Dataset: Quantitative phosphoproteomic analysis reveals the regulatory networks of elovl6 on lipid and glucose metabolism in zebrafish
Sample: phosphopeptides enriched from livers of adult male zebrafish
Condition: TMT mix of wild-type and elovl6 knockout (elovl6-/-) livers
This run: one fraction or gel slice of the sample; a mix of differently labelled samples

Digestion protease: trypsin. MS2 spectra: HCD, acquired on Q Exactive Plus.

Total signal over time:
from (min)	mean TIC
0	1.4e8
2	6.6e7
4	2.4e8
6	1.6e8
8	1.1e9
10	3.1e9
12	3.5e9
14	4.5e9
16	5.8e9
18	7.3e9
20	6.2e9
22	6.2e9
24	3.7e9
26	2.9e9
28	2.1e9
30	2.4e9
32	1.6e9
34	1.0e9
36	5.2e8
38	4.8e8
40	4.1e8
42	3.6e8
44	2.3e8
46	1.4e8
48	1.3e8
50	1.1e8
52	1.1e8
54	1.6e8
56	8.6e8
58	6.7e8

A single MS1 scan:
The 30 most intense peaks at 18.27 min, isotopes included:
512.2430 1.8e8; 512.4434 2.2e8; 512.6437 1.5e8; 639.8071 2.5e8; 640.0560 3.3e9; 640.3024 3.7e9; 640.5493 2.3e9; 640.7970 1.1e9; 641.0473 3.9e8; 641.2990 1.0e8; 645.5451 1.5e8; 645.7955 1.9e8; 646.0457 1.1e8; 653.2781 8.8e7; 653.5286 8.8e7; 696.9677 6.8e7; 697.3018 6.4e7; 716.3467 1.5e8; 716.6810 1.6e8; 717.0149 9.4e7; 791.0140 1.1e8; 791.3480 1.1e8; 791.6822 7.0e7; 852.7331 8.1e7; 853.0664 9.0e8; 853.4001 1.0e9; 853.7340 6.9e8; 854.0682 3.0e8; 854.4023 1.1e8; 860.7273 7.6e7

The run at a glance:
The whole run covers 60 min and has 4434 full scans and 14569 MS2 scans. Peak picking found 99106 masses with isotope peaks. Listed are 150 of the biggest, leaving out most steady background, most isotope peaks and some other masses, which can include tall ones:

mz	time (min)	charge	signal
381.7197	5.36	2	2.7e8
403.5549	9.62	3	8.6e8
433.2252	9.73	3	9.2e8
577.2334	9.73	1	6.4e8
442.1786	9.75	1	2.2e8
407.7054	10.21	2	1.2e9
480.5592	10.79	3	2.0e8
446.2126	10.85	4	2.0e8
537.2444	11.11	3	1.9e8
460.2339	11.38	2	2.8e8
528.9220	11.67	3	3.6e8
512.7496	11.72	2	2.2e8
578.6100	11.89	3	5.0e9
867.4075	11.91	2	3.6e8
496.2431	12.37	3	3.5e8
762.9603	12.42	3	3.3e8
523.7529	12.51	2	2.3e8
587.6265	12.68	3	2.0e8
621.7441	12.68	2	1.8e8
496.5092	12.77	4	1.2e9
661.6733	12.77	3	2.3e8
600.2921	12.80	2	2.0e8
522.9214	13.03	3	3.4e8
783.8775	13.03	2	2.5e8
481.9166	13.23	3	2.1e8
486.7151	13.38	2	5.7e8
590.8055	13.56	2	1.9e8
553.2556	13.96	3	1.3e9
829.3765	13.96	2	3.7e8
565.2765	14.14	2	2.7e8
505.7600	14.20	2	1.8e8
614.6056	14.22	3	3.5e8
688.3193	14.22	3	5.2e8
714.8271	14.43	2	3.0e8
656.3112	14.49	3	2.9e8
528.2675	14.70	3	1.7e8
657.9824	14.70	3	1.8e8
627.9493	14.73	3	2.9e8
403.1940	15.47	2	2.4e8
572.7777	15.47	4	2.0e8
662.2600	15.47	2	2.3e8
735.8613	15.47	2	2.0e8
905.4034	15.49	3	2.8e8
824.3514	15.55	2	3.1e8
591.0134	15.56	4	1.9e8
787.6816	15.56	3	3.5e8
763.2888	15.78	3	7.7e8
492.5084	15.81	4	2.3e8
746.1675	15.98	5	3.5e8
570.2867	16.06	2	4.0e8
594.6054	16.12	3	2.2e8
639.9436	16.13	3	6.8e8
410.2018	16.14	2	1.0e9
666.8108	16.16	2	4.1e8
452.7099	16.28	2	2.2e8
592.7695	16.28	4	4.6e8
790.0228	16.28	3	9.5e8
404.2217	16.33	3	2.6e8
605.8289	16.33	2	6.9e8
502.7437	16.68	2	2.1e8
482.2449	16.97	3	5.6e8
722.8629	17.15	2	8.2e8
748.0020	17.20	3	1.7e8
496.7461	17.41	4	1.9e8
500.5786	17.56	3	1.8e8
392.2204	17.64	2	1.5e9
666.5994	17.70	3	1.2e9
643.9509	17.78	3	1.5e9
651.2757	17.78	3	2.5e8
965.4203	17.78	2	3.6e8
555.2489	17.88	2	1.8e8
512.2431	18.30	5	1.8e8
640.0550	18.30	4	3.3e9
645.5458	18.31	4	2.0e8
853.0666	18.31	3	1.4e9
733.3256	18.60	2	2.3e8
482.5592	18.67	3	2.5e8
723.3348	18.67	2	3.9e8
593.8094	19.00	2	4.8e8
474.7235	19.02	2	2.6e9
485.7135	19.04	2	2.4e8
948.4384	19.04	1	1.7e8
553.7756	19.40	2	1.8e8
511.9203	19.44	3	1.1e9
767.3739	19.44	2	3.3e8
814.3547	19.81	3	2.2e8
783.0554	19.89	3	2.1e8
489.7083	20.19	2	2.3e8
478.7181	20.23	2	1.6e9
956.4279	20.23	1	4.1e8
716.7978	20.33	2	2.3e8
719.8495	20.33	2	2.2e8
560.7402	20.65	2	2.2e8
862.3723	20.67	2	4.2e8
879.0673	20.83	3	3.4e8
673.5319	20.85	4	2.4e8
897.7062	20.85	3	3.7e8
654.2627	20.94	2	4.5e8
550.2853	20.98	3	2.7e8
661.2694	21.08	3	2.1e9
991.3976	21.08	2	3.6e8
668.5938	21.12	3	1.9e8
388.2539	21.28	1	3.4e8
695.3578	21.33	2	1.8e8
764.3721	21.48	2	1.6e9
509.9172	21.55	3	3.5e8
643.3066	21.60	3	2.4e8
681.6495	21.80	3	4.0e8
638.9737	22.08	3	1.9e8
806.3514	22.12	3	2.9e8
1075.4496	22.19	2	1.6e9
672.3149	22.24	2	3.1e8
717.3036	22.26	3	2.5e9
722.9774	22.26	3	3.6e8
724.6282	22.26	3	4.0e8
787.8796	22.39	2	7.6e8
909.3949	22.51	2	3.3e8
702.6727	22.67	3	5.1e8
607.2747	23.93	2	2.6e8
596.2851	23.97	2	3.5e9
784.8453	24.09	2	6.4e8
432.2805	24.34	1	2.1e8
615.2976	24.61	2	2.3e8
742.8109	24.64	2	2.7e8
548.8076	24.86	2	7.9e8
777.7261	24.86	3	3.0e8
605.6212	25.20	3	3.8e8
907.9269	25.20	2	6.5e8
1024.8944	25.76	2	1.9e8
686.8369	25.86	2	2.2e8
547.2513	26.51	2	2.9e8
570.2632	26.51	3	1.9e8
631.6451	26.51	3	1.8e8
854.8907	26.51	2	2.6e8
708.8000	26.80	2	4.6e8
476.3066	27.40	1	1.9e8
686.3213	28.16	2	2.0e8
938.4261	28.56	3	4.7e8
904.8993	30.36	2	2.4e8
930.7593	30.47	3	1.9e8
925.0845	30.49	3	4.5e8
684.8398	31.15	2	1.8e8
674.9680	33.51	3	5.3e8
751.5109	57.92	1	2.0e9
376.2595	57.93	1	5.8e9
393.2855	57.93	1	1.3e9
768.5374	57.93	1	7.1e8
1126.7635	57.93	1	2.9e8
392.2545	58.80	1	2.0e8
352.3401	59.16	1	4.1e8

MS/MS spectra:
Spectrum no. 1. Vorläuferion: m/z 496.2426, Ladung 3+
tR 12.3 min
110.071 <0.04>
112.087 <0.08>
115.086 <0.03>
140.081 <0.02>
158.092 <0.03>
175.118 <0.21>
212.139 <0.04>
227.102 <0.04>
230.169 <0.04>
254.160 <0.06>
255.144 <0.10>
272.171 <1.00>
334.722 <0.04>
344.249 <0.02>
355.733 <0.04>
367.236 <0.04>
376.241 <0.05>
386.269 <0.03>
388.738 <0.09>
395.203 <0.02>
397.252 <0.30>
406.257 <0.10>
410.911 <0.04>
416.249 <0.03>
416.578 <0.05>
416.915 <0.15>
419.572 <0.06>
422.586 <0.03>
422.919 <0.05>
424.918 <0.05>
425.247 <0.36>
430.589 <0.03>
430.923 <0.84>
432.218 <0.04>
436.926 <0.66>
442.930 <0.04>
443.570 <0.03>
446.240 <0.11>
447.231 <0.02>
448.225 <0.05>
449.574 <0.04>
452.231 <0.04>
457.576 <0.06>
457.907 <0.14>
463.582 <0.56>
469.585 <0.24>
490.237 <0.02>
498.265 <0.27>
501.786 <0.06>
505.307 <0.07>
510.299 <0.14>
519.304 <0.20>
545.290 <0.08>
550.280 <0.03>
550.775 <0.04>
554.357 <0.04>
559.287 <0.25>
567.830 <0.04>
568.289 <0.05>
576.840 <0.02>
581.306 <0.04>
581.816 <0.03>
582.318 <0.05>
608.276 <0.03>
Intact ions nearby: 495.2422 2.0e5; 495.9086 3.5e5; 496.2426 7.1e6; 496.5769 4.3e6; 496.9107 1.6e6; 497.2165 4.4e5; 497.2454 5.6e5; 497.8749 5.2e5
Interpretation: [TMT6plex]-RVS[Phospho]RT[Phospho]PEPR
Confidence in the match: 99%
From: Serine/arginine repetitive matrix protein 1 (srrm1, Q6PEG8)
Labelled peaks: 272.171 -> y2 | 463.582 -> precursor-H3PO4³⁺ | 498.265 -> y4 | 559.287 -> b7-H3PO4²⁺ | 175.118 -> y1 | 446.240 -> b5-H3PO4²⁺ | 255.144 -> y2-NH3 | 112.087 -> imm. R-NH3 | 254.160 -> y2-H2O | 355.733 -> b4-H3PO4²⁺ | 581.306 -> y5-H3PO4 | 230.169 -> cleaved tag | 554.357 -> b3-H3PO4 | 158.092 -> y1-NH3 | 386.269 -> b1 | 608.276 -> b7²⁺ | 490.237 -> precursor-H2O³⁺

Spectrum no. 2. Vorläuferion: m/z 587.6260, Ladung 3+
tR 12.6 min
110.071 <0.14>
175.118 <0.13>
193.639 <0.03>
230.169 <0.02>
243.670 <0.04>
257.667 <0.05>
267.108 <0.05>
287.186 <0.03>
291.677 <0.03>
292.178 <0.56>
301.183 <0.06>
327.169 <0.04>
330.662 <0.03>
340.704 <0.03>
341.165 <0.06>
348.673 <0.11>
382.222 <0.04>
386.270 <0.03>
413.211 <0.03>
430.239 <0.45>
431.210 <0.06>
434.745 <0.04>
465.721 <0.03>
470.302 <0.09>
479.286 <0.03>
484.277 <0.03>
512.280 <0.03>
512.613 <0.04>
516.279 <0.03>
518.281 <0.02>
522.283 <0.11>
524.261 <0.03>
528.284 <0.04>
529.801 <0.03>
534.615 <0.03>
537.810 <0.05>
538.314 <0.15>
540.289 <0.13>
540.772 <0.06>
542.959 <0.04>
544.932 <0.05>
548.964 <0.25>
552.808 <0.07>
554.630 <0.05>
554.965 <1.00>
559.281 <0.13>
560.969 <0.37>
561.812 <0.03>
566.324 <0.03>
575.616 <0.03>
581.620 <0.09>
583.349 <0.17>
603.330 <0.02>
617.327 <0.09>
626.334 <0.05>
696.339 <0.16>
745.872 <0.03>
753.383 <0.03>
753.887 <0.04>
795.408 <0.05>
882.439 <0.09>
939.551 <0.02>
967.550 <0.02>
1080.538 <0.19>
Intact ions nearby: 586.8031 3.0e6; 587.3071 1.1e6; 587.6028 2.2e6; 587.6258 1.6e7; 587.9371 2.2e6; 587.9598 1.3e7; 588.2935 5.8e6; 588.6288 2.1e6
Interpretation: [TMT6plex]-RQS[Phospho]PTSVHEPSAR
Confidence in the match: 99%
From: Serine/arginine repetitive matrix protein 2 isoform X1 (srrm2, A0A8M9PZ27)
Labelled peaks: 554.965 -> precursor-H3PO4³⁺ | 292.178 -> b3-H3PO4²⁺ | 430.239 -> y4 | 1080.538 -> y10 | 583.349 -> b3-H3PO4 | 696.339 -> y6 | 110.071 -> imm. H | 559.281 -> y5 | 175.118 -> y1 | 348.673 -> y6²⁺ | 581.620 -> precursor-H2O³⁺ | 882.439 -> y8 | 617.327 -> b9-H3PO4²⁺ | 552.808 -> b8-H3PO4²⁺ | 540.772 -> y10²⁺ | 341.165 -> b3²⁺ | 431.210 -> b5-H2O²⁺ | 795.408 -> y7 | 257.667 -> b2²⁺ | 267.108 -> internal HE | 434.745 -> b6-H3PO4²⁺ | 340.704 -> b4-H3PO4²⁺ | 413.211 -> y4-NH3 | 193.639 -> b1²⁺ | 484.277 -> b7-H3PO4²⁺ | 386.270 -> b1 | 524.261 -> b7-H2O²⁺ | 967.550 -> b7-H3PO4 | 230.169 -> cleaved tag

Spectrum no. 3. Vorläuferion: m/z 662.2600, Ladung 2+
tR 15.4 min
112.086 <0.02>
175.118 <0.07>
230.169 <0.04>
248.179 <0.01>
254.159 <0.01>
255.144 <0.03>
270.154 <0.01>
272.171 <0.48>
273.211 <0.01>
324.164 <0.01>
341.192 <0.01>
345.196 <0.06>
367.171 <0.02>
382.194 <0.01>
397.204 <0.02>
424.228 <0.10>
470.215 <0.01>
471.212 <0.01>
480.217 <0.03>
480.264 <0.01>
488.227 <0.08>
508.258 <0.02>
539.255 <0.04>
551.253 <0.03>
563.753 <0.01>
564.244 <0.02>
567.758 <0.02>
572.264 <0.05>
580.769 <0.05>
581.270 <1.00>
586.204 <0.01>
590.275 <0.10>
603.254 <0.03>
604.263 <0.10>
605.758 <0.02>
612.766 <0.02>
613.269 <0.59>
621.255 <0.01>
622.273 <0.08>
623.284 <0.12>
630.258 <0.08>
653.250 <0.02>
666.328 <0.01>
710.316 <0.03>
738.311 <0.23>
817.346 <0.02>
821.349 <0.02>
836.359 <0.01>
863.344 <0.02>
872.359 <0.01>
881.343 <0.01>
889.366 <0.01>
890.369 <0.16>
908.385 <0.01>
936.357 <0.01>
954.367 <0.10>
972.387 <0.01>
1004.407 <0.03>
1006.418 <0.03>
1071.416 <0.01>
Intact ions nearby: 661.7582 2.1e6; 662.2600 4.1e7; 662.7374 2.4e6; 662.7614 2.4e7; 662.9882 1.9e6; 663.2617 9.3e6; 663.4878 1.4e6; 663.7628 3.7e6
Interpretation: [TMT6plex]-DYDDM[Oxidation]S[Phospho]PR
Confidence in the match: 99%
From: Heterogeneous nuclear ribonucleoprotein K, like isoform X1 (hnrpkl, A0AC58JIA3)
Labelled peaks: 613.269 -> precursor-H3PO4²⁺ | 272.171 -> y2 | 738.311 -> b4 | 623.284 -> b3 | 954.367 -> b6-H3PO4 | 630.258 -> precursor-CH4SO²⁺ | 488.227 -> y4-H3PO4 | 175.118 -> y1 | 345.196 -> b1 | 230.169 -> cleaved tag | 710.316 -> a4 | 255.144 -> y2-NH3 | 603.254 -> y5-H3PO4 | 821.349 -> b5-CH4SO | 112.086 -> imm. R-NH3 | 653.250 -> precursor-H2O²⁺ | 508.258 -> b2 | 341.192 -> y3-H3PO4 | 254.159 -> y2-H2O | 586.204 -> y4 | 881.343 -> y7-H3PO4 | 480.264 -> a2

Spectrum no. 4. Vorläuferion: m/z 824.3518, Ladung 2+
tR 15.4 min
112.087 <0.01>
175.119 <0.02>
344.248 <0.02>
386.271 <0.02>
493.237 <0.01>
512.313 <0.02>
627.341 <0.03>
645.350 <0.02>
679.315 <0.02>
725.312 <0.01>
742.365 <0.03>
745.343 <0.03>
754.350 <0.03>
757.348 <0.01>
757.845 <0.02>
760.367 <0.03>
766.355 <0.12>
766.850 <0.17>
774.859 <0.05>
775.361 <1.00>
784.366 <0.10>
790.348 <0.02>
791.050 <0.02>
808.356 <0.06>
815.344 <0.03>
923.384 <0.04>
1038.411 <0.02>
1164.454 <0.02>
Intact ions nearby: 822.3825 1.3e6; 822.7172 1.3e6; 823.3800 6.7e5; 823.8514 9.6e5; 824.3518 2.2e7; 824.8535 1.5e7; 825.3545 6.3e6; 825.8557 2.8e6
Interpretation: [TMT6plex]-RGS[Phospho]DDEWSSSGR
Confidence in the match: 99%
From: Lipolysis-stimulated lipoprotein receptor (lsr, A0A0R4IPT5)
Labelled peaks: 775.361 -> precursor-H3PO4²⁺ | 808.356 -> y7 | 923.384 -> y8 | 742.365 -> b5-H3PO4 | 815.344 -> precursor-H2O²⁺ | 627.341 -> b4-H3PO4 | 386.271 -> b1 | 512.313 -> b3-H3PO4 | 679.315 -> y6 | 1164.454 -> y11-H3PO4 | 790.348 -> y7-H2O | 1038.411 -> y9 | 175.119 -> y1 | 725.312 -> b4 | 493.237 -> y5 | 112.087 -> imm. R-NH3

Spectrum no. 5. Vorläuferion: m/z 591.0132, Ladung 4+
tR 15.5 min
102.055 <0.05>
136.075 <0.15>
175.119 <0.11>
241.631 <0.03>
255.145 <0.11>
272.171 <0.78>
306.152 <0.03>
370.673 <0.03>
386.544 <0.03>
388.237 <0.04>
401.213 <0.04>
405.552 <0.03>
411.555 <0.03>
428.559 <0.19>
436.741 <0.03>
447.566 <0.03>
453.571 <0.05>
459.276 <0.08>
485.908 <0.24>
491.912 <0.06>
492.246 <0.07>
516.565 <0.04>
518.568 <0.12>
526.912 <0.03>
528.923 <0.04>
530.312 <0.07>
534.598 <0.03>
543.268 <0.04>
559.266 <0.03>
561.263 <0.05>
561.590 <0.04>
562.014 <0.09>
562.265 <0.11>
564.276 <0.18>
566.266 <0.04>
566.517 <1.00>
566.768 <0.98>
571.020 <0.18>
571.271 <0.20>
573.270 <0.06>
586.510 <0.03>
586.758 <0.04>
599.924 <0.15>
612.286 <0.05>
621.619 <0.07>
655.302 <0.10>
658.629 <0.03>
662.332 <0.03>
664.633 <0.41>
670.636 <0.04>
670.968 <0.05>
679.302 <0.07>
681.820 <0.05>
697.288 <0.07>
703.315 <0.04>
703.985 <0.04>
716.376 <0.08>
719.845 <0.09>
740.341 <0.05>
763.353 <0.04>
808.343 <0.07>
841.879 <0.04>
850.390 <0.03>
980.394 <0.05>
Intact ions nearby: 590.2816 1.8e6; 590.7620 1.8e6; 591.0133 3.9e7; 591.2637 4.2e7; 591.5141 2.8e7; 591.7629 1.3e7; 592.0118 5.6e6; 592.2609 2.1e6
Interpretation: [TMT6plex]-SAAAADRERGS[Phospho]GDEDYEPR
Confidence in the match: 99%
From: Golgi phosphoprotein 3 (golph3a, Q503S3)
Labelled peaks: 566.517 -> precursor-H3PO4⁴⁺ | 566.768 -> precursor-H3PO4⁴⁺ iso1 | 272.171 -> y2 | 564.276 -> y4 | 136.075 -> imm. Y | 599.924 -> b15³⁺ | 518.568 -> b13³⁺ | 255.145 -> y2-NH3 | 175.119 -> y1 | 459.276 -> b3 | 716.376 -> b6 | 679.302 -> y5 | 530.312 -> b4 | 808.343 -> y6 | 697.288 -> b17³⁺ | 102.055 -> imm. E | 980.394 -> y8 | 388.237 -> b2 | 401.213 -> y3 | 586.758 -> precursor-NH3⁴⁺ | 586.510 -> precursor-H2O⁴⁺ | 405.552 -> b10³⁺ | 386.544 -> b9³⁺ | 850.390 -> b15-H3PO4²⁺ | 436.741 -> b7²⁺

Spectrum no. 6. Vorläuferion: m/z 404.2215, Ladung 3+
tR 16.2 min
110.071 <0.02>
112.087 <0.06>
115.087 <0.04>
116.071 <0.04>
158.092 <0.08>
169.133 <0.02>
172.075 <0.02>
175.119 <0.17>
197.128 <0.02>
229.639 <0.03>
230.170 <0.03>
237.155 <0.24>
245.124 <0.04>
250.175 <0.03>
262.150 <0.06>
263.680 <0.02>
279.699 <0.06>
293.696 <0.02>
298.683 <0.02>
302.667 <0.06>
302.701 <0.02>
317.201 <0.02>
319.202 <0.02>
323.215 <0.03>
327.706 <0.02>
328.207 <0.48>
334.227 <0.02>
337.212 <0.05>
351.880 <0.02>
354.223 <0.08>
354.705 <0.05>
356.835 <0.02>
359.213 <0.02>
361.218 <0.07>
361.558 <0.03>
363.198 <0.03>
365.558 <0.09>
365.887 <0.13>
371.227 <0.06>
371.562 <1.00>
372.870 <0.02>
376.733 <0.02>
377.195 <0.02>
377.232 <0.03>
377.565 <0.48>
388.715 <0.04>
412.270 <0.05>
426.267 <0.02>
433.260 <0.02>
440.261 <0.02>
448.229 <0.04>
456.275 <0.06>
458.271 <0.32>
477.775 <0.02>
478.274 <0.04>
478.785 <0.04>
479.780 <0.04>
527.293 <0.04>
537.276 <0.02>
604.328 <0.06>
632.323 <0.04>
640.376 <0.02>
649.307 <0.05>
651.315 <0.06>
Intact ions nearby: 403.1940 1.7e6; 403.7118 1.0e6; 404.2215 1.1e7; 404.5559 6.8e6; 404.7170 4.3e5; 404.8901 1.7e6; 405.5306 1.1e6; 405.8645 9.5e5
Interpretation: [TMT6plex]-SRLS[Phospho]PVSR
Confidence in the match: 99%
From: RNA binding motif protein 4.2 (rbm4.2, Q803F7)
Labelled peaks: 371.562 -> precursor-H3PO4³⁺ | 328.207 -> b4-H3PO4²⁺ | 458.271 -> y4 | 237.155 -> b2²⁺ | 175.119 -> y1 | 158.092 -> y1-NH3 | 361.218 -> y3 | 262.150 -> y2 | 112.087 -> imm. R-NH3 | 456.275 -> b2-NH3 | 527.293 -> y5-H3PO4 | 245.124 -> y2-NH3 | 230.170 -> cleaved tag | 229.639 -> y4²⁺ | 293.696 -> b3²⁺ | 169.133 -> internal PV-CO | 440.261 -> y4-H2O | 197.128 -> internal PV | 377.195 -> b4²⁺ | 426.267 -> b6-H3PO4²⁺ | 317.201 -> b1 | 640.376 -> y6-H3PO4 | 376.733 -> b5-H3PO4²⁺

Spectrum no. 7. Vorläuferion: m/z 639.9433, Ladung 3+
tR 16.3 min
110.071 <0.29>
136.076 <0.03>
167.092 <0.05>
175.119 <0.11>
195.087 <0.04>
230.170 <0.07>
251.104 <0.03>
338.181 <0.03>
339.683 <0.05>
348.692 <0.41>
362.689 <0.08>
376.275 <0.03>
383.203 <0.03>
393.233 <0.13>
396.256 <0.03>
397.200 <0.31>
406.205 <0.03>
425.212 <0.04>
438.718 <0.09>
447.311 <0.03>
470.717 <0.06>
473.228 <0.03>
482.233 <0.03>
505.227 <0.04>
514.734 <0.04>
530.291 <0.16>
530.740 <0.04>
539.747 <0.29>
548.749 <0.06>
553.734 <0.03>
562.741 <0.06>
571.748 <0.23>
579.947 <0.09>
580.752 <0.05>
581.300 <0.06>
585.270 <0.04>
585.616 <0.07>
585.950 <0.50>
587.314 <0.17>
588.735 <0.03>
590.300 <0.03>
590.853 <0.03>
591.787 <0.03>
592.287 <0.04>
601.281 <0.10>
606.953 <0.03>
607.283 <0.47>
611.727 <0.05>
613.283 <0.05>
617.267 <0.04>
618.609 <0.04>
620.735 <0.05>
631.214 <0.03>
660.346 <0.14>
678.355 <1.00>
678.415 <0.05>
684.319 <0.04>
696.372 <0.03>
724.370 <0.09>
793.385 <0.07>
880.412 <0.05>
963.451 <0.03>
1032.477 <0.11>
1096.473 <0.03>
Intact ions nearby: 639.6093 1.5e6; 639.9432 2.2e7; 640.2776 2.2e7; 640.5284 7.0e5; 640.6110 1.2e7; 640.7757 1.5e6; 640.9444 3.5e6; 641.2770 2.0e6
Interpretation: [TMT6plex]-YHGHS[Phospho]M[Oxidation]SDPGVSYR
Confidence in the match: 85%
Alternatives: [TMT6plex]-YHGHSM[Oxidation]S[Phospho]DPGVSYR [15%]
From: Pyruvate dehydrogenase E1 subunit alpha 1a isoform X1 (pdha1a, A0AC58JI97)
Labelled peaks for the leading candidate: 678.355 -> y6 | 607.283 -> precursor-H3PO4³⁺ | 397.200 -> y7²⁺ | 110.071 -> imm. H | 571.748 -> b8-H3PO4²⁺ | 587.314 -> b3 | 530.291 -> b2 | 660.346 -> y6-H2O | 393.233 -> b1 | 175.119 -> y1 | 724.370 -> b4 | 362.689 -> b4²⁺ | 230.170 -> cleaved tag | 793.385 -> y7 | 470.717 -> b6-H3PO4²⁺ | 581.300 -> y5 | 620.735 -> b8²⁺ | 339.683 -> y6²⁺ | 611.727 -> b8-H2O²⁺ | 880.412 -> y8 | 167.092 -> internal HG-CO | 617.267 -> y11-H3PO4²⁺ | 505.227 -> y9-H2O²⁺ | 425.212 -> y3 | 618.609 -> precursor-CH4SO³⁺ | 195.087 -> internal HG | 696.372 -> a4 | 136.076 -> imm. Y | 963.451 -> y9-CH4SO | 338.181 -> y2 | 1096.473 -> y10-H3PO4 | 251.104 -> internal SY

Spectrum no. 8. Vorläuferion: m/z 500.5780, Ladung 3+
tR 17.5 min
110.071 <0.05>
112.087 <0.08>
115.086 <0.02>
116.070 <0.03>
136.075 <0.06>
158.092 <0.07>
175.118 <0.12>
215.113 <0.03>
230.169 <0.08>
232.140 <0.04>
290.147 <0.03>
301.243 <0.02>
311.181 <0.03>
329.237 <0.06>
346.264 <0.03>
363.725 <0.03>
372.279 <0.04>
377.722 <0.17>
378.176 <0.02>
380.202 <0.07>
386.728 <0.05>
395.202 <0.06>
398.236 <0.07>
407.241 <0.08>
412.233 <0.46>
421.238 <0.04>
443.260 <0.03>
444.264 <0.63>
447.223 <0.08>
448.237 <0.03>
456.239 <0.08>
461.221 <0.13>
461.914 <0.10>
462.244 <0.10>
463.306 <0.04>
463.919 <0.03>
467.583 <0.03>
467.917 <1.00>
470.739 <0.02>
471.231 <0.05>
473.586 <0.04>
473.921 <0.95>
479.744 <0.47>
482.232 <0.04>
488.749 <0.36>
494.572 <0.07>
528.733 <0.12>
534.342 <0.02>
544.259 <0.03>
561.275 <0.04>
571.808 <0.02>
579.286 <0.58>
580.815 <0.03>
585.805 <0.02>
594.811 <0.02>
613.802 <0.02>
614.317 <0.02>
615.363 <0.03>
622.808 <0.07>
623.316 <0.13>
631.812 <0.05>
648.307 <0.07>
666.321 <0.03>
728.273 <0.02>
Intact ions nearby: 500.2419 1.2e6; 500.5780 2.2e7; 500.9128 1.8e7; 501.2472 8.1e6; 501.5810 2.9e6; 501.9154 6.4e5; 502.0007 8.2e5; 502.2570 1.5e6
Interpretation: [TMT6plex]-VDGPRS[Phospho]PSYGR
Confidence in the match: 99%
From: Serine/arginine-rich splicing factor 1A (srsf1a, Q7SXP4) (or a close relative)
Labelled peaks: 467.917 -> precursor-H3PO4³⁺ | 444.264 -> b2 | 579.286 -> y5 | 479.744 -> y9-H3PO4²⁺ | 412.233 -> b6-H3PO4²⁺ | 377.722 -> b5²⁺ | 461.221 -> b6²⁺ | 528.733 -> y9²⁺ | 175.118 -> y1 | 230.169 -> cleaved tag | 112.087 -> imm. R-NH3 | 494.572 -> precursor-H2O³⁺ | 648.307 -> y6-H3PO4 | 158.092 -> y1-NH3 | 395.202 -> y3 | 329.237 -> b1 | 136.075 -> imm. Y | 232.140 -> y2 | 482.232 -> y4 | 561.275 -> y5-H2O | 215.113 -> y2-NH3 | 290.147 -> y5²⁺ | 311.181 -> internal GPR | 544.259 -> b8-H2O²⁺ | 585.805 -> b9-H3PO4²⁺ | 301.243 -> a1 | 378.176 -> y3-NH3 | 614.317 -> b10-H3PO4²⁺ | 728.273 -> y6-H2O

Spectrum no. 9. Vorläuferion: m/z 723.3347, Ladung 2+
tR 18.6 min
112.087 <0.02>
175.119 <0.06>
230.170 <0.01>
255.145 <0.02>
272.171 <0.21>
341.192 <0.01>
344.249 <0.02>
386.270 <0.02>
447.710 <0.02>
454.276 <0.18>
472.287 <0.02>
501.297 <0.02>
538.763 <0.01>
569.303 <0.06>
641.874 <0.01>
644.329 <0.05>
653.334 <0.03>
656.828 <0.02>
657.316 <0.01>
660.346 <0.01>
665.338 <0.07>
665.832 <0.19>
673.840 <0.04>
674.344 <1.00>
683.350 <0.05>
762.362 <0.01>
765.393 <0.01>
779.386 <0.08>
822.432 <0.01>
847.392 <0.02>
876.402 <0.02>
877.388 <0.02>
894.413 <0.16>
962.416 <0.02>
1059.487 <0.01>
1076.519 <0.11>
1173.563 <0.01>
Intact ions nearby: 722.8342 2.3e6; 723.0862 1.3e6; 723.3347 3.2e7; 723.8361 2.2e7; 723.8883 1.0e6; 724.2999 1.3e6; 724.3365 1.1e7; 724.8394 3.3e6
Interpretation: [TMT6plex]-RDYDDIS[Phospho]PR
Confidence in the match: 99%
From: Heterogeneous nuclear ribonucleoprotein K (hnrnpk, F1QWB4)
Labelled peaks: 674.344 -> precursor-H3PO4²⁺ | 272.171 -> y2 | 454.276 -> y4-H3PO4 | 894.413 -> b5 | 1076.519 -> b7-H3PO4 | 779.386 -> b4 | 569.303 -> y5-H3PO4 | 175.119 -> y1 | 386.270 -> b1 | 501.297 -> b2 | 962.416 -> y8-H3PO4 | 877.388 -> b5-NH3 | 847.392 -> y7-H3PO4 | 876.402 -> b5-H2O | 112.087 -> imm. R-NH3 | 255.145 -> y2-NH3 | 447.710 -> b5²⁺ | 1173.563 -> b8-H3PO4 | 538.763 -> b7-H3PO4²⁺ | 230.170 -> cleaved tag | 341.192 -> y3-H3PO4 | 762.362 -> b4-NH3

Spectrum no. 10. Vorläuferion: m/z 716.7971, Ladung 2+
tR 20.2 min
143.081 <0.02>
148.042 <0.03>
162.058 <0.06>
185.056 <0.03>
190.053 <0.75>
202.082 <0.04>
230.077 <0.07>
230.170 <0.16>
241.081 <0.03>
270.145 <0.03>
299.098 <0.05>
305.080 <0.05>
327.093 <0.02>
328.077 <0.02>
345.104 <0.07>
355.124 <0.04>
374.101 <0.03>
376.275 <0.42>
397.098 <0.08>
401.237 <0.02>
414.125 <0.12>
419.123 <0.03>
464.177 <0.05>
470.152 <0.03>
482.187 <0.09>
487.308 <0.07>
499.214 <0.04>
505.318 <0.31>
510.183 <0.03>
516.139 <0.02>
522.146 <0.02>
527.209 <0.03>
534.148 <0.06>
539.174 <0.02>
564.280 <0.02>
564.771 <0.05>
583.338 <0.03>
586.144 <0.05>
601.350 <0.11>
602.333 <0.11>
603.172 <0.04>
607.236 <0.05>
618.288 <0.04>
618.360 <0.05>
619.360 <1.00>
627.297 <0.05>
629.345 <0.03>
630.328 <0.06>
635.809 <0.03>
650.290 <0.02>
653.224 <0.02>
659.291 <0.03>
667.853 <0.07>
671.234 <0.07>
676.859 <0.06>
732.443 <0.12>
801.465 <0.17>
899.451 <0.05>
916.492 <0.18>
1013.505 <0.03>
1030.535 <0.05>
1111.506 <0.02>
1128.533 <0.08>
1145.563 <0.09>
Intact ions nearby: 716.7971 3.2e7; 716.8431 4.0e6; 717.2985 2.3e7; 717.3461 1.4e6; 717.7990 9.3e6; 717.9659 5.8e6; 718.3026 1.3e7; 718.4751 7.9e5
Interpretation: [Acetyl]-M[Oxidation]DNDS[Phospho]INEK[TMT6plex]
Confidence in the match: 99%
From: Caveolin (cav1, Q6YLH9)
Labelled peaks: 619.360 -> y3 | 190.053 -> b1 | 376.275 -> y1 | 505.318 -> y2 | 916.492 -> y6-H3PO4 | 801.465 -> y5-H3PO4 | 230.170 -> cleaved tag | 732.443 -> y4 | 602.333 -> y3-NH3 | 601.350 -> y3-H2O | 1145.563 -> y8-H3PO4 | 230.077 -> internal DN | 345.104 -> internal DND | 487.308 -> y2-H2O | 162.058 -> a1 | 534.148 -> b4 | 305.080 -> b2 | 1030.535 -> y7-H3PO4 | 603.172 -> b5-H3PO4 | 202.082 -> internal DN-CO | 355.124 -> b3-CH4SO | 419.123 -> b3 | 470.152 -> b4-CH4SO | 241.081 -> b2-CH4SO | 516.139 -> b4-H2O | 401.237 -> y5-H3PO4²⁺

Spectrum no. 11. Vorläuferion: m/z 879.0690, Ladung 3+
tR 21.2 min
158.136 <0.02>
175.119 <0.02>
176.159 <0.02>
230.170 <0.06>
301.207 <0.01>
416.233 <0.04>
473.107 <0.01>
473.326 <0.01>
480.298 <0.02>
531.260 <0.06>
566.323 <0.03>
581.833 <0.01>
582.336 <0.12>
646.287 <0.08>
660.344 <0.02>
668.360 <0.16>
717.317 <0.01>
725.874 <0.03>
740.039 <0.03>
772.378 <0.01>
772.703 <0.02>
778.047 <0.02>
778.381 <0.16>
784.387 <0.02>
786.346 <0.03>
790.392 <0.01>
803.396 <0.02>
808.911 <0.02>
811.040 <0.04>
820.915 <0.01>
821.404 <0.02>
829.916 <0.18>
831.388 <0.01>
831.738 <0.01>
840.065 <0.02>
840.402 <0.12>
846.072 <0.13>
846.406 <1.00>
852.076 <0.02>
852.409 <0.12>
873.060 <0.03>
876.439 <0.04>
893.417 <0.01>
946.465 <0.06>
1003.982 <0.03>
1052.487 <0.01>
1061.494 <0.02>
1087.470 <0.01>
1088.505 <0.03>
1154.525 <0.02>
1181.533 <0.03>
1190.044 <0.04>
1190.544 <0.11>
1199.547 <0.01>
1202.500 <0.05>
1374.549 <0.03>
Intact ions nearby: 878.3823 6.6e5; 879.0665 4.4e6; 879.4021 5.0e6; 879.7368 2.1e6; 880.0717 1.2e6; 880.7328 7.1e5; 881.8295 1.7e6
Interpretation: [TMT6plex]-ADDDAS[Phospho]ATEDGDK[TMT6plex]K[TMT6plex]EDGE
Confidence in the match: 95%
From: Non-histone chromosomal protein HMG-like (hmgn1b, A0A0R4IBX9)
Labelled peaks: 846.406 -> precursor-H3PO4³⁺ | 668.360 -> y8²⁺ | 582.336 -> y6²⁺ | 646.287 -> b4 | 230.170 -> cleaved tag | 946.465 -> y14-H3PO4²⁺ | 531.260 -> b3 | 1202.500 -> b10-H3PO4 | 416.233 -> b2 | 876.439 -> y12²⁺ | 873.060 -> precursor-H2O³⁺ | 786.346 -> b6-H3PO4 | 1374.549 -> b12-H3PO4 | 1003.982 -> y15-H3PO4²⁺ | 725.874 -> y9²⁺ | 1061.494 -> y16-H3PO4²⁺ | 301.207 -> b1 | 790.392 -> y10²⁺ | 1087.470 -> b9-H3PO4 | 717.317 -> b5

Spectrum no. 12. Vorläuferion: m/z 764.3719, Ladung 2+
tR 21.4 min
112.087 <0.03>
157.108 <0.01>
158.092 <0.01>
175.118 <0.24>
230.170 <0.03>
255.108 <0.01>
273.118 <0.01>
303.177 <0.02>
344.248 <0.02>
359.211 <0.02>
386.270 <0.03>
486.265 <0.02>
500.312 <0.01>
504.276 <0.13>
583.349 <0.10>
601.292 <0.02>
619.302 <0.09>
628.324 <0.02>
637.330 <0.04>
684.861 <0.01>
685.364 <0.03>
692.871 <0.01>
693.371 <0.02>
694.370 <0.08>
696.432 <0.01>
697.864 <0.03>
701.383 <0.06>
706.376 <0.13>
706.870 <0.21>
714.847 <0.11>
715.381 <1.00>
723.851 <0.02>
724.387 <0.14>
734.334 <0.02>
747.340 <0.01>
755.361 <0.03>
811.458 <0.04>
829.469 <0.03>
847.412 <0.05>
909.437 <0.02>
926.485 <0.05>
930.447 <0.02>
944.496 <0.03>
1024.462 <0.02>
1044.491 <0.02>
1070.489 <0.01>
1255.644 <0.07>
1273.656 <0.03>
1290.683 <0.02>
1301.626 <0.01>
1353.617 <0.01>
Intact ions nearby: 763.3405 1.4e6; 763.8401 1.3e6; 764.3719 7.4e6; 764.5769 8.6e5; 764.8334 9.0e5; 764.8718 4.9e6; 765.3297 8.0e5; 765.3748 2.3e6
Interpretation: [TMT6plex]-RNT[Phospho]LDDTLDR
Confidence in the match: 99%
From: Catenin delta-1 isoform X3 (ctnnd1, A0AC58JST6)
Labelled peaks: 715.381 -> precursor-H3PO4²⁺ | 175.118 -> y1 | 504.276 -> y4 | 583.349 -> b3-H3PO4 | 619.302 -> y5 | 1255.644 -> b9-H3PO4 | 926.485 -> b6-H3PO4 | 847.412 -> y7 | 811.458 -> b5-H3PO4 | 112.087 -> imm. R-NH3 | 230.170 -> cleaved tag | 755.361 -> precursor-H2O²⁺ | 386.270 -> b1 | 909.437 -> b5 | 601.292 -> y5-H2O | 486.265 -> y4-H2O | 628.324 -> b9-H3PO4²⁺ | 734.334 -> y6 | 1044.491 -> y9-H3PO4 | 1024.462 -> b6 | 930.447 -> y8-H3PO4 | 696.432 -> b4-H3PO4 | 157.108 -> y1-H2O | 1353.617 -> b9 | 500.312 -> b2 | 273.118 -> y2-NH3 | 158.092 -> y1-NH3

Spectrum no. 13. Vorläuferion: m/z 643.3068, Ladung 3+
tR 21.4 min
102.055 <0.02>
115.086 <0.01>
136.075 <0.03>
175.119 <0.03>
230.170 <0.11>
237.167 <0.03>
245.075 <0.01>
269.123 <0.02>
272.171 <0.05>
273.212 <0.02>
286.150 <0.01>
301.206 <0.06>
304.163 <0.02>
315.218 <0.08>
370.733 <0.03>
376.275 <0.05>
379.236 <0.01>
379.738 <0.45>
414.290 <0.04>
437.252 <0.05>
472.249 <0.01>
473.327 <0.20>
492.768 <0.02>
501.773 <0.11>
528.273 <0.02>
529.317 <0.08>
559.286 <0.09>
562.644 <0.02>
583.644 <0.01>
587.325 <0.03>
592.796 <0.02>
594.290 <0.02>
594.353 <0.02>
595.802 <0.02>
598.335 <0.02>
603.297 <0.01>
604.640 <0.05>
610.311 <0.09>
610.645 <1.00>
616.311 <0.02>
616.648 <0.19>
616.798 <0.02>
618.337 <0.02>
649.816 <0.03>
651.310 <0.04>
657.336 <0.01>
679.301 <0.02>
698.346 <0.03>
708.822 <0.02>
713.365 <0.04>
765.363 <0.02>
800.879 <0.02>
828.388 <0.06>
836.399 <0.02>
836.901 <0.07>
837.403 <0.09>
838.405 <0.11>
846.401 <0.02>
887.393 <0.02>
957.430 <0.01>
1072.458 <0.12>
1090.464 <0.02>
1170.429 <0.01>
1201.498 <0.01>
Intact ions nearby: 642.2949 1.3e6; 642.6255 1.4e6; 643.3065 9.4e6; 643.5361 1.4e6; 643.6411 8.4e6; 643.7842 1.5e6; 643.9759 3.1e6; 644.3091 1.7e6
Interpretation: [TMT6plex]-ALDS[Phospho]DDEDERPK[TMT6plex]
Confidence in the match: 99%
From: Protein IWS1 homolog isoform X1 (iws1, A0A8M1RRH3)
Labelled peaks: 610.645 -> precursor-H3PO4³⁺ | 379.738 -> y4²⁺ | 473.327 -> y2 | 1072.458 -> b8-H3PO4 | 501.773 -> y6²⁺ | 230.170 -> cleaved tag | 559.286 -> y7²⁺ | 315.218 -> y3²⁺ | 529.317 -> b3 | 828.388 -> b6-H3PO4 | 301.206 -> b1 | 437.252 -> y5²⁺ | 376.275 -> y1 | 713.365 -> b5-H3PO4 | 414.290 -> b2 | 651.310 -> y9-H3PO4²⁺ | 237.167 -> y2²⁺ | 370.733 -> y4-H2O²⁺ | 273.212 -> a1 | 765.363 -> y11-H3PO4²⁺ | 102.055 -> imm. E | 708.822 -> y10-H3PO4²⁺ | 598.335 -> b4-H3PO4 | 679.301 -> b10-H3PO4²⁺ | 616.798 -> y8²⁺ | 492.768 -> y6-H2O²⁺ | 286.150 -> internal ER | 1201.498 -> b9-H3PO4 | 957.430 -> b7-H3PO4 | 1170.429 -> b8 | 245.075 -> internal DE

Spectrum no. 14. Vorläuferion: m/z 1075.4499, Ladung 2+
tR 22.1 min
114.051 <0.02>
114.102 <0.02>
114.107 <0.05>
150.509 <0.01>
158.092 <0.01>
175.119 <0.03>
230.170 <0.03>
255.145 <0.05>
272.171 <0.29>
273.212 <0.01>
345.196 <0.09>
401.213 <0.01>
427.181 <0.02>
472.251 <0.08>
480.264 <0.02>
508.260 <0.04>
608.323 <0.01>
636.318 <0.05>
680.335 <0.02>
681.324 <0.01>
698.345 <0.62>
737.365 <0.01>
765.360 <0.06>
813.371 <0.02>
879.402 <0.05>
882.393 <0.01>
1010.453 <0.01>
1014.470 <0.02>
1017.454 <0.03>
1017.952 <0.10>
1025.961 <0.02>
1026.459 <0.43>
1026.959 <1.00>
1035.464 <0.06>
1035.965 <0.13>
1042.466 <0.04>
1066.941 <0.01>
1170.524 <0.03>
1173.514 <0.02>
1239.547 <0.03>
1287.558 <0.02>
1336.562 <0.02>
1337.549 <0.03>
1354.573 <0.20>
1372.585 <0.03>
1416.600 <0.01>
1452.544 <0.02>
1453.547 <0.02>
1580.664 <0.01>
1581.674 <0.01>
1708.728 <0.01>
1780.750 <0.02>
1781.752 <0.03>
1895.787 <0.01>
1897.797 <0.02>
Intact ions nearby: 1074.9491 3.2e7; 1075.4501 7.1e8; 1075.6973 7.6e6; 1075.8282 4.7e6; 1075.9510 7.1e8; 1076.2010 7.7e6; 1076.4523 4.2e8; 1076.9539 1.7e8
Interpretation: [TMT6plex]-DYQENYQS[Phospho]DPEAEPR
Confidence in the match: 99%
From: Y-box-binding protein 1 (ybx1, B5DE31)
Labelled peaks: 1026.959 -> precursor-H3PO4²⁺ iso1 | 698.345 -> y6 | 1026.459 -> precursor-H3PO4²⁺ | 272.171 -> y2 | 1354.573 -> b9-H3PO4 | 345.196 -> b1 | 472.251 -> y4 | 765.360 -> b4 | 879.402 -> b5 | 255.145 -> y2-NH3 | 636.318 -> b3 | 1042.466 -> b6 | 508.260 -> b2 | 230.170 -> cleaved tag | 1170.524 -> b7 | 175.119 -> y1 | 1781.752 -> b13-H3PO4 iso1 | 1239.547 -> b8-H3PO4 | 813.371 -> y7 | 680.335 -> y6-H2O | 1287.558 -> y11-H3PO4 | 480.264 -> a2 | 1780.750 -> b13-H3PO4 | 1014.470 -> a6 | 1173.514 -> y10-H3PO4 | 1453.547 -> b9 iso1 | 427.181 -> internal PEAE | 1452.544 -> b9 | 737.365 -> a4 | 608.323 -> a3 | 681.324 -> y6-NH3 | 401.213 -> y3 | 882.393 -> y8-H3PO4 | 1066.941 -> precursor-NH3²⁺ | 1581.674 -> b11-H3PO4 iso1 | 1416.600 -> y12-H3PO4 | 1010.453 -> y9-H3PO4 | 1580.664 -> b11-H3PO4 | 158.092 -> y1-NH3

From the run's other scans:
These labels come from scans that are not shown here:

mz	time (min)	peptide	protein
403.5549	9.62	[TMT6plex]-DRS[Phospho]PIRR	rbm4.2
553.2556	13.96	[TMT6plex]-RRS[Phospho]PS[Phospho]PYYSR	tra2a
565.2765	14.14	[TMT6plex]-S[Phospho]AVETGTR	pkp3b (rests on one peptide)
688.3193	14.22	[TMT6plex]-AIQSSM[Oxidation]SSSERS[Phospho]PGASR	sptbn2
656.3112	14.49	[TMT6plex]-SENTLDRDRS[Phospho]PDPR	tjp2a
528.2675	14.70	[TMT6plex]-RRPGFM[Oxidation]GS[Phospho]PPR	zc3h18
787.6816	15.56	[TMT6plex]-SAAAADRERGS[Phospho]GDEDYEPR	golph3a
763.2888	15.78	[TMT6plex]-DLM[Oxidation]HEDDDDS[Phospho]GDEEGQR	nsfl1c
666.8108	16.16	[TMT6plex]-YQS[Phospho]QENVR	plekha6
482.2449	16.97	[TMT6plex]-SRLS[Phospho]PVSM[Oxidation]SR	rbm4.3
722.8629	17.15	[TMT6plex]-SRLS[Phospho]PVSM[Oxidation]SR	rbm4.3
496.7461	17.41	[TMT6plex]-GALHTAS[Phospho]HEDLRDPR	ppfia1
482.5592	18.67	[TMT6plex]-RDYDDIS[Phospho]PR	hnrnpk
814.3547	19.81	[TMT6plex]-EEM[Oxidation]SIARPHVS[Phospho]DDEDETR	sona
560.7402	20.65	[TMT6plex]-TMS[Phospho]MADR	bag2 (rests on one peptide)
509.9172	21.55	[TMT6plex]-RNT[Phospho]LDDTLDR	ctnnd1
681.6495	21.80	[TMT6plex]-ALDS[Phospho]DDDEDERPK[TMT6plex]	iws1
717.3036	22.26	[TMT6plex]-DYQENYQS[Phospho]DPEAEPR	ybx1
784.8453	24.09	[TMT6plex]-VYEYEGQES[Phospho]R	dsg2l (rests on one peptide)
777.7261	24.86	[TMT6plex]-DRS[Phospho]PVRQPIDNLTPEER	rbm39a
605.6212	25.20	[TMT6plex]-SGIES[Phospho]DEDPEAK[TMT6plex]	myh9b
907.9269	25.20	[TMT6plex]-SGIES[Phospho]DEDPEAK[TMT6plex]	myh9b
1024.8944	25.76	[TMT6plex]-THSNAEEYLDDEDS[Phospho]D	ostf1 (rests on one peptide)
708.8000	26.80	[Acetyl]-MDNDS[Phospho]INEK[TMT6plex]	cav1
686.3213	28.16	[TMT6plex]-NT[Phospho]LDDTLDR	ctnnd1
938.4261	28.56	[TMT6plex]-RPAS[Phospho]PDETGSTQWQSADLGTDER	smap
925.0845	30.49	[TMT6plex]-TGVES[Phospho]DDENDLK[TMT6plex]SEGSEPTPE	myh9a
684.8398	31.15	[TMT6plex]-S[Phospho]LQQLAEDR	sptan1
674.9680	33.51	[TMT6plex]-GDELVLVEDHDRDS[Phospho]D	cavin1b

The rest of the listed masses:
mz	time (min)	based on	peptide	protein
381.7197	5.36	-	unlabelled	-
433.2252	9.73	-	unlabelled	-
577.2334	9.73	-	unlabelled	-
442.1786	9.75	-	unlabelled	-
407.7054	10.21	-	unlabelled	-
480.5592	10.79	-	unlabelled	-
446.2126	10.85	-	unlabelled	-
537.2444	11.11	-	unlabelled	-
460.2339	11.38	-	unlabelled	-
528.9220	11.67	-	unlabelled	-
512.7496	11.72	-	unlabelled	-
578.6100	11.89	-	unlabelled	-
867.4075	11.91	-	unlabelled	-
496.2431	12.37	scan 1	[TMT6plex]-RVS[Phospho]RT[Phospho]PEPR	srrm1
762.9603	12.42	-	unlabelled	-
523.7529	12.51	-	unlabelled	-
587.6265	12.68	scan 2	[TMT6plex]-RQS[Phospho]PTSVHEPSAR	srrm2
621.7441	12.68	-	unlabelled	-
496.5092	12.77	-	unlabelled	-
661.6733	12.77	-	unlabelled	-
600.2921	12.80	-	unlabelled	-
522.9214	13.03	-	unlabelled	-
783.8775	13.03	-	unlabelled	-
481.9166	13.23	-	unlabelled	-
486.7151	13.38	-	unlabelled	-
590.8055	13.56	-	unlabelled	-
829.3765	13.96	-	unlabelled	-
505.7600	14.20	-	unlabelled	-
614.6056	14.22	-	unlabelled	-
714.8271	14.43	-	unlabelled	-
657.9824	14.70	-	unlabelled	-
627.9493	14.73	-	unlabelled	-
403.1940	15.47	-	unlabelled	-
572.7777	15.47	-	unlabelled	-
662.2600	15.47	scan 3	[TMT6plex]-DYDDM[Oxidation]S[Phospho]PR	hnrpkl
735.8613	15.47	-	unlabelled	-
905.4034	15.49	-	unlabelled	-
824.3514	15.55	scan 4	[TMT6plex]-RGS[Phospho]DDEWSSSGR	lsr
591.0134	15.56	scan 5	[TMT6plex]-SAAAADRERGS[Phospho]GDEDYEPR	golph3a
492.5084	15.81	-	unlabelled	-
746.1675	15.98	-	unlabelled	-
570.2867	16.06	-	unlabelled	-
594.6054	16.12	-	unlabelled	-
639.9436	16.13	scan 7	[TMT6plex]-YHGHS[Phospho]M[Oxidation]SDPGVSYR (site uncertain)	pdha1a
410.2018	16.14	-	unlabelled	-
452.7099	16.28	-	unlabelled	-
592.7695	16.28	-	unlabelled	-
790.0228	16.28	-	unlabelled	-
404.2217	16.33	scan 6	[TMT6plex]-SRLS[Phospho]PVSR	rbm4.2
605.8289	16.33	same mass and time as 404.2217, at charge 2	[TMT6plex]-SRLS[Phospho]PVSR	rbm4.2
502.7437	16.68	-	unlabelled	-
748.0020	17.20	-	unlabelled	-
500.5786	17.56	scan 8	[TMT6plex]-VDGPRS[Phospho]PSYGR	srsf1a (or a close relative)
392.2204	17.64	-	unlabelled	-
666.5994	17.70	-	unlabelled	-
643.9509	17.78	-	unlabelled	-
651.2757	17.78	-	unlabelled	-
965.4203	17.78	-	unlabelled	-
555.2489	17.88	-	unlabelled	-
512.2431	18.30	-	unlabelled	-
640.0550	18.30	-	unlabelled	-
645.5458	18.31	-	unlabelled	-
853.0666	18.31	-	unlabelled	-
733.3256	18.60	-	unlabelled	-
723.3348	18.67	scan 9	[TMT6plex]-RDYDDIS[Phospho]PR	hnrnpk
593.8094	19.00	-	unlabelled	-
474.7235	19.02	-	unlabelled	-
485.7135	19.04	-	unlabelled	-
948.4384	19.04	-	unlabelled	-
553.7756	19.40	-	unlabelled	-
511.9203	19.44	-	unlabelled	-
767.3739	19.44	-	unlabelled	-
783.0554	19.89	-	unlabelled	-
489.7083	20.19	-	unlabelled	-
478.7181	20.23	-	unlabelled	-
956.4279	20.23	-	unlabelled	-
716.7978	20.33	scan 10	[Acetyl]-M[Oxidation]DNDS[Phospho]INEK[TMT6plex]	cav1
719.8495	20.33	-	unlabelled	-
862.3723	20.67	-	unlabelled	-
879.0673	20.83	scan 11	[TMT6plex]-ADDDAS[Phospho]ATEDGDK[TMT6plex]K[TMT6plex]EDGE	hmgn1b
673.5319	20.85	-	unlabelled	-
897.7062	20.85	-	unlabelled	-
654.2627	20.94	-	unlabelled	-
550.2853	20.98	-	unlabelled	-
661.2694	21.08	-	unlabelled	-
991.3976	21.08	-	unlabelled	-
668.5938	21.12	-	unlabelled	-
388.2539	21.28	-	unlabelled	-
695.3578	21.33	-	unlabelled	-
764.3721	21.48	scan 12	[TMT6plex]-RNT[Phospho]LDDTLDR	ctnnd1
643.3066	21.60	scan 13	[TMT6plex]-ALDS[Phospho]DDEDERPK[TMT6plex]	iws1
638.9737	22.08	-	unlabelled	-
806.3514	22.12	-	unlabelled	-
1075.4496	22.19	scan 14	[TMT6plex]-DYQENYQS[Phospho]DPEAEPR	ybx1
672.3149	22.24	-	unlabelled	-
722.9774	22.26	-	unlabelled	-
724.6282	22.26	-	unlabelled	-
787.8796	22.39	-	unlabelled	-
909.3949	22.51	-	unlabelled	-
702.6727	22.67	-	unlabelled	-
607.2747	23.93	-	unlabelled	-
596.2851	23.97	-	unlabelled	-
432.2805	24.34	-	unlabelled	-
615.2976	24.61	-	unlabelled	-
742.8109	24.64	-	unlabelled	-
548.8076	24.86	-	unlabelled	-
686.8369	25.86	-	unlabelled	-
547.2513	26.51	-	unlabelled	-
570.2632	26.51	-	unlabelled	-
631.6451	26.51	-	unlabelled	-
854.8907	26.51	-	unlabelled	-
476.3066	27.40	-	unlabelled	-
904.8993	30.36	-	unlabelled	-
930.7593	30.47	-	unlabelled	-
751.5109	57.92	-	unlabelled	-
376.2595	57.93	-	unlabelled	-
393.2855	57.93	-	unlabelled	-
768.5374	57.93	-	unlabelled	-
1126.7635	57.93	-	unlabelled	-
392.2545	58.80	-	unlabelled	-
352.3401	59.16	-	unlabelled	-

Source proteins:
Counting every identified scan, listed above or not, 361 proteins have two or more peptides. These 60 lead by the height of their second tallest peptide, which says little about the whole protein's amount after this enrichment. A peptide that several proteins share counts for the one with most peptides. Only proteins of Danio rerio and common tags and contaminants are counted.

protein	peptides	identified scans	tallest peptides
RNA binding motif protein 4.2 (rbm4.2, Q803F7)	3	8	8.6e8 2.6e8 0
Protein IWS1 homolog isoform X1 (iws1, A0A8M1RRH3)	14	22	4.0e8 2.4e8 4.7e7
Catenin delta-1 isoform X3 (ctnnd1, A0AC58JST6)	11	33	1.6e9 2.0e8 1.3e8
Lipolysis-stimulated lipoprotein receptor (lsr, A0A0R4IPT5)	12	25	3.1e8 1.6e8 1.1e8
Heterogeneous nuclear ribonucleoprotein K, like isoform X1 (hnrpkl, A0AC58JIA3)	2	7	2.3e8 1.6e8
Y-box-binding protein 1 (ybx1, B5DE31)	10	48	2.5e9 1.2e8 6.6e7
RNA-binding motif protein, X chromosome (rbmx, Q7ZWA3)	8	16	9.3e7 8.8e7 6.8e7
Protein NDRG1a isoform X1 (ndrg1a, A0AC58HZ95)	5	18	8.7e7 8.4e7 7.0e7
RNA-binding motif protein 4.3 (rbm4.3, Q6NXC1)	2	4	8.2e8 8.4e7
Dolichyl-diphosphooligosaccharide--protein glycosyltransferase subunit STT3B (stt3b, E7EZE2)	2	5	1.1e8 8.2e7
Caveolin (cav1, Q6YLH9)	3	11	4.6e8 7.9e7 8.8e5
Transformer-2 protein homolog alpha (tra2a, Q7T2A0)	7	11	1.3e9 6.8e7 0
Spectrin beta chain (sptbn2, A0AB32TRJ9)	6	12	5.2e8 6.5e7 5.2e6
Serine/arginine repetitive matrix protein 2 isoform X1 (srrm2, A0A8M9PZ27)	7	10	2.0e8 6.5e7 4.7e7
Pleckstrin homology domain-containing family A member 6 isoform X1 (plekha6, A0AC58GSS8)	3	6	4.1e8 6.5e7 8.7e6
Serine/arginine repetitive matrix protein 1 (srrm1, Q6PEG8)	15	19	3.5e8 5.8e7 8.8e6
RNA-binding protein 15 (rbm15, F1RCY7)	4	8	1.0e8 5.2e7 8.9e6
Desmoplakin-B isoform X1 (dspb, A0AC58I232)	7	13	1.4e8 4.9e7 3.1e7
Eukaryotic translation initiation factor 4B (eif4bb, F1Q8G3)	6	11	1.0e8 4.1e7 2.4e7
Pre-mRNA-splicing factor CWC22 homolog (cwc22, Q08C72)	4	8	5.4e7 4.0e7 1.7e7
Prospero homeobox protein 1a isoform X1 (prox1a, A0AC58HM34)	5	8	8.1e7 3.9e7 1.7e7
Zinc finger CCCH domain-containing protein 18 (zc3h18, Q1LUE5)	5	15	1.7e8 3.8e7 3.6e7
Programmed cell death protein 5 (pdcd5, Q7ZUZ4)	2	3	3.9e7 3.6e7
E3 SUMO-protein ligase RanBP2 isoform X1 (ranbp2, A0AC58GFB4)	3	3	6.7e7 3.5e7 0
Serine/arginine-rich splicing factor 9 (srsf9, F1QVC6)	4	12	4.6e7 3.4e7 0
Heterogeneous nuclear ribonucleoprotein K (hnrnpk, F1QWB4)	2	4	3.9e8 3.1e7
Serine/threonine-protein kinase MRCK alpha isoform X1 (cdc42bpaa, A0AC58HQI4)	4	7	3.6e7 2.8e7 0
Serrate RNA effector molecule homolog (srrt, Q66I22)	5	9	5.5e7 2.5e7 1.4e7
La-related protein 1 isoform X1 (larp1, A0A8M9P457)	3	11	3.3e7 2.3e7 7.8e5
Membrane-associated guanylate kinase, WW and PDZ domain-containing protein 1 (magi1b, A0A8M2B284)	4	5	2.8e7 2.3e7 2.3e7
Protein FAM171A1 isoform X1 (fam171a1, A0A8M1PUG2)	2	2	3.0e7 2.2e7
non-specific serine/threonine protein kinase (mink1, A0A8M9QDG2)	4	9	9.0e7 2.1e7 0
Protein scribble homolog (scrib, Q4H4B6)	9	13	1.3e8 1.9e7 1.6e7
Si:dkey-67c22.2 (sona, A0A8N7UZ56)	5	9	2.2e8 1.9e7 1.0e7
Pleckstrin homology-like domain family B member 1 isoform X1 (phldb1b, A0AC58HCC6)	4	6	1.9e7 1.9e7 8.7e6
CTAGE family member 5 precursor (mia2, A0AB13AB75)	6	9	3.0e7 1.8e7 1.5e7
BUD13 homolog (bud13, F1QH05)	4	6	1.9e7 1.8e7 1.2e7
Uncharacterized protein isoform X1 (LOC100329848, A0AC58IZY6)	2	3	5.7e7 1.8e7
Coiled-coil domain-containing protein 50 isoform 1 (ccdc50a, A0AB13A9X1)	6	8	2.9e7 1.7e7 0
Tight junction protein ZO-2b isoform X1 (tjp2b, A0AB32U188)	9	17	2.2e7 1.5e7 6.8e6
Acyl-CoA-binding domain-containing protein 5A (acbd5a, Q502L1)	4	9	1.4e8 1.5e7 0
Tight junction protein 3 (tjp3, A0A8M2BHQ8)	5	7	9.0e7 1.5e7 5.8e6
Pre-mRNA 3'-end-processing factor FIP1 (fip1l1, Q5XJD3)	5	6	7.3e7 1.5e7 1.2e7
Liprin-alpha-1 isoform X1 (ppfia1, A0AC58HS31)	3	6	1.9e8 1.5e7 0
Spectrin alpha chain, non-erythrocytic 1 (sptan1, A0A8M9PQF2)	3	5	1.8e8 1.5e7 0
Serine/threonine-protein kinase SIK3 homolog (zgc:66101, Q6NSM8)	3	4	1.4e8 1.5e7 0
Myosin-9 isoform X1 (myh9b, A0AC58J082)	3	9	6.5e8 1.4e7 0
Patatin-like phospholipase domain-containing protein 2 (pnpla2, A0ACD6B5X2)	2	2	1.7e7 1.4e7
Nuclear receptor corepressor 1 isoform X1 (ncor1, A0A8M3B2M9)	5	9	2.2e7 1.3e7 1.1e7
Eukaryotic translation initiation factor 4 gamma 3 isoform X1 (eif4g3b, A0AC58IL91)	3	6	3.1e7 1.3e7 4.4e6
Msx2-interacting protein (si:ch1073-335m2.2, F1Q618)	4	5	5.5e7 1.3e7 8.9e6
LUC7 domain-containing protein (CH73-131E21.2, A3KMT0)	2	4	9.7e7 1.3e7
Eukaryotic elongation factor 2 kinase (eef2k, E7F318)	4	11	1.4e8 1.2e7 1.0e7
Serine/threonine-protein kinase PRP4 homolog (prpf4ba, B0V1K6)	5	6	2.9e7 1.2e7 1.1e7
E3 ubiquitin-protein ligase HUWE1 (huwe1, A0A8M9Q812)	2	4	5.2e7 1.2e7
Deoxynucleotidyltransferase terminal-interacting protein 2 (dnttip2, A0A8N7UZA2)	4	5	8.5e7 1.1e7 5.0e6
Nuclear receptor corepressor 2 isoform X1 (ncor2, A0AC58G7M0)	4	4	1.7e7 1.1e7 7.1e6
Ataxin-2-like protein isoform X1 (atxn2l, A0A8M3AQQ2)	4	7	9.2e7 1.0e7 2.8e6
Uncharacterized protein acin1a isoform X1 (acin1a, A0A8M2BIJ9)	4	6	2.0e7 9.8e6 9.5e6
Nuclear casein kinase and cyclin-dependent kinase substrate 1 (nucks1a, Q66I37)	6	7	1.7e7 9.7e6 9.1e6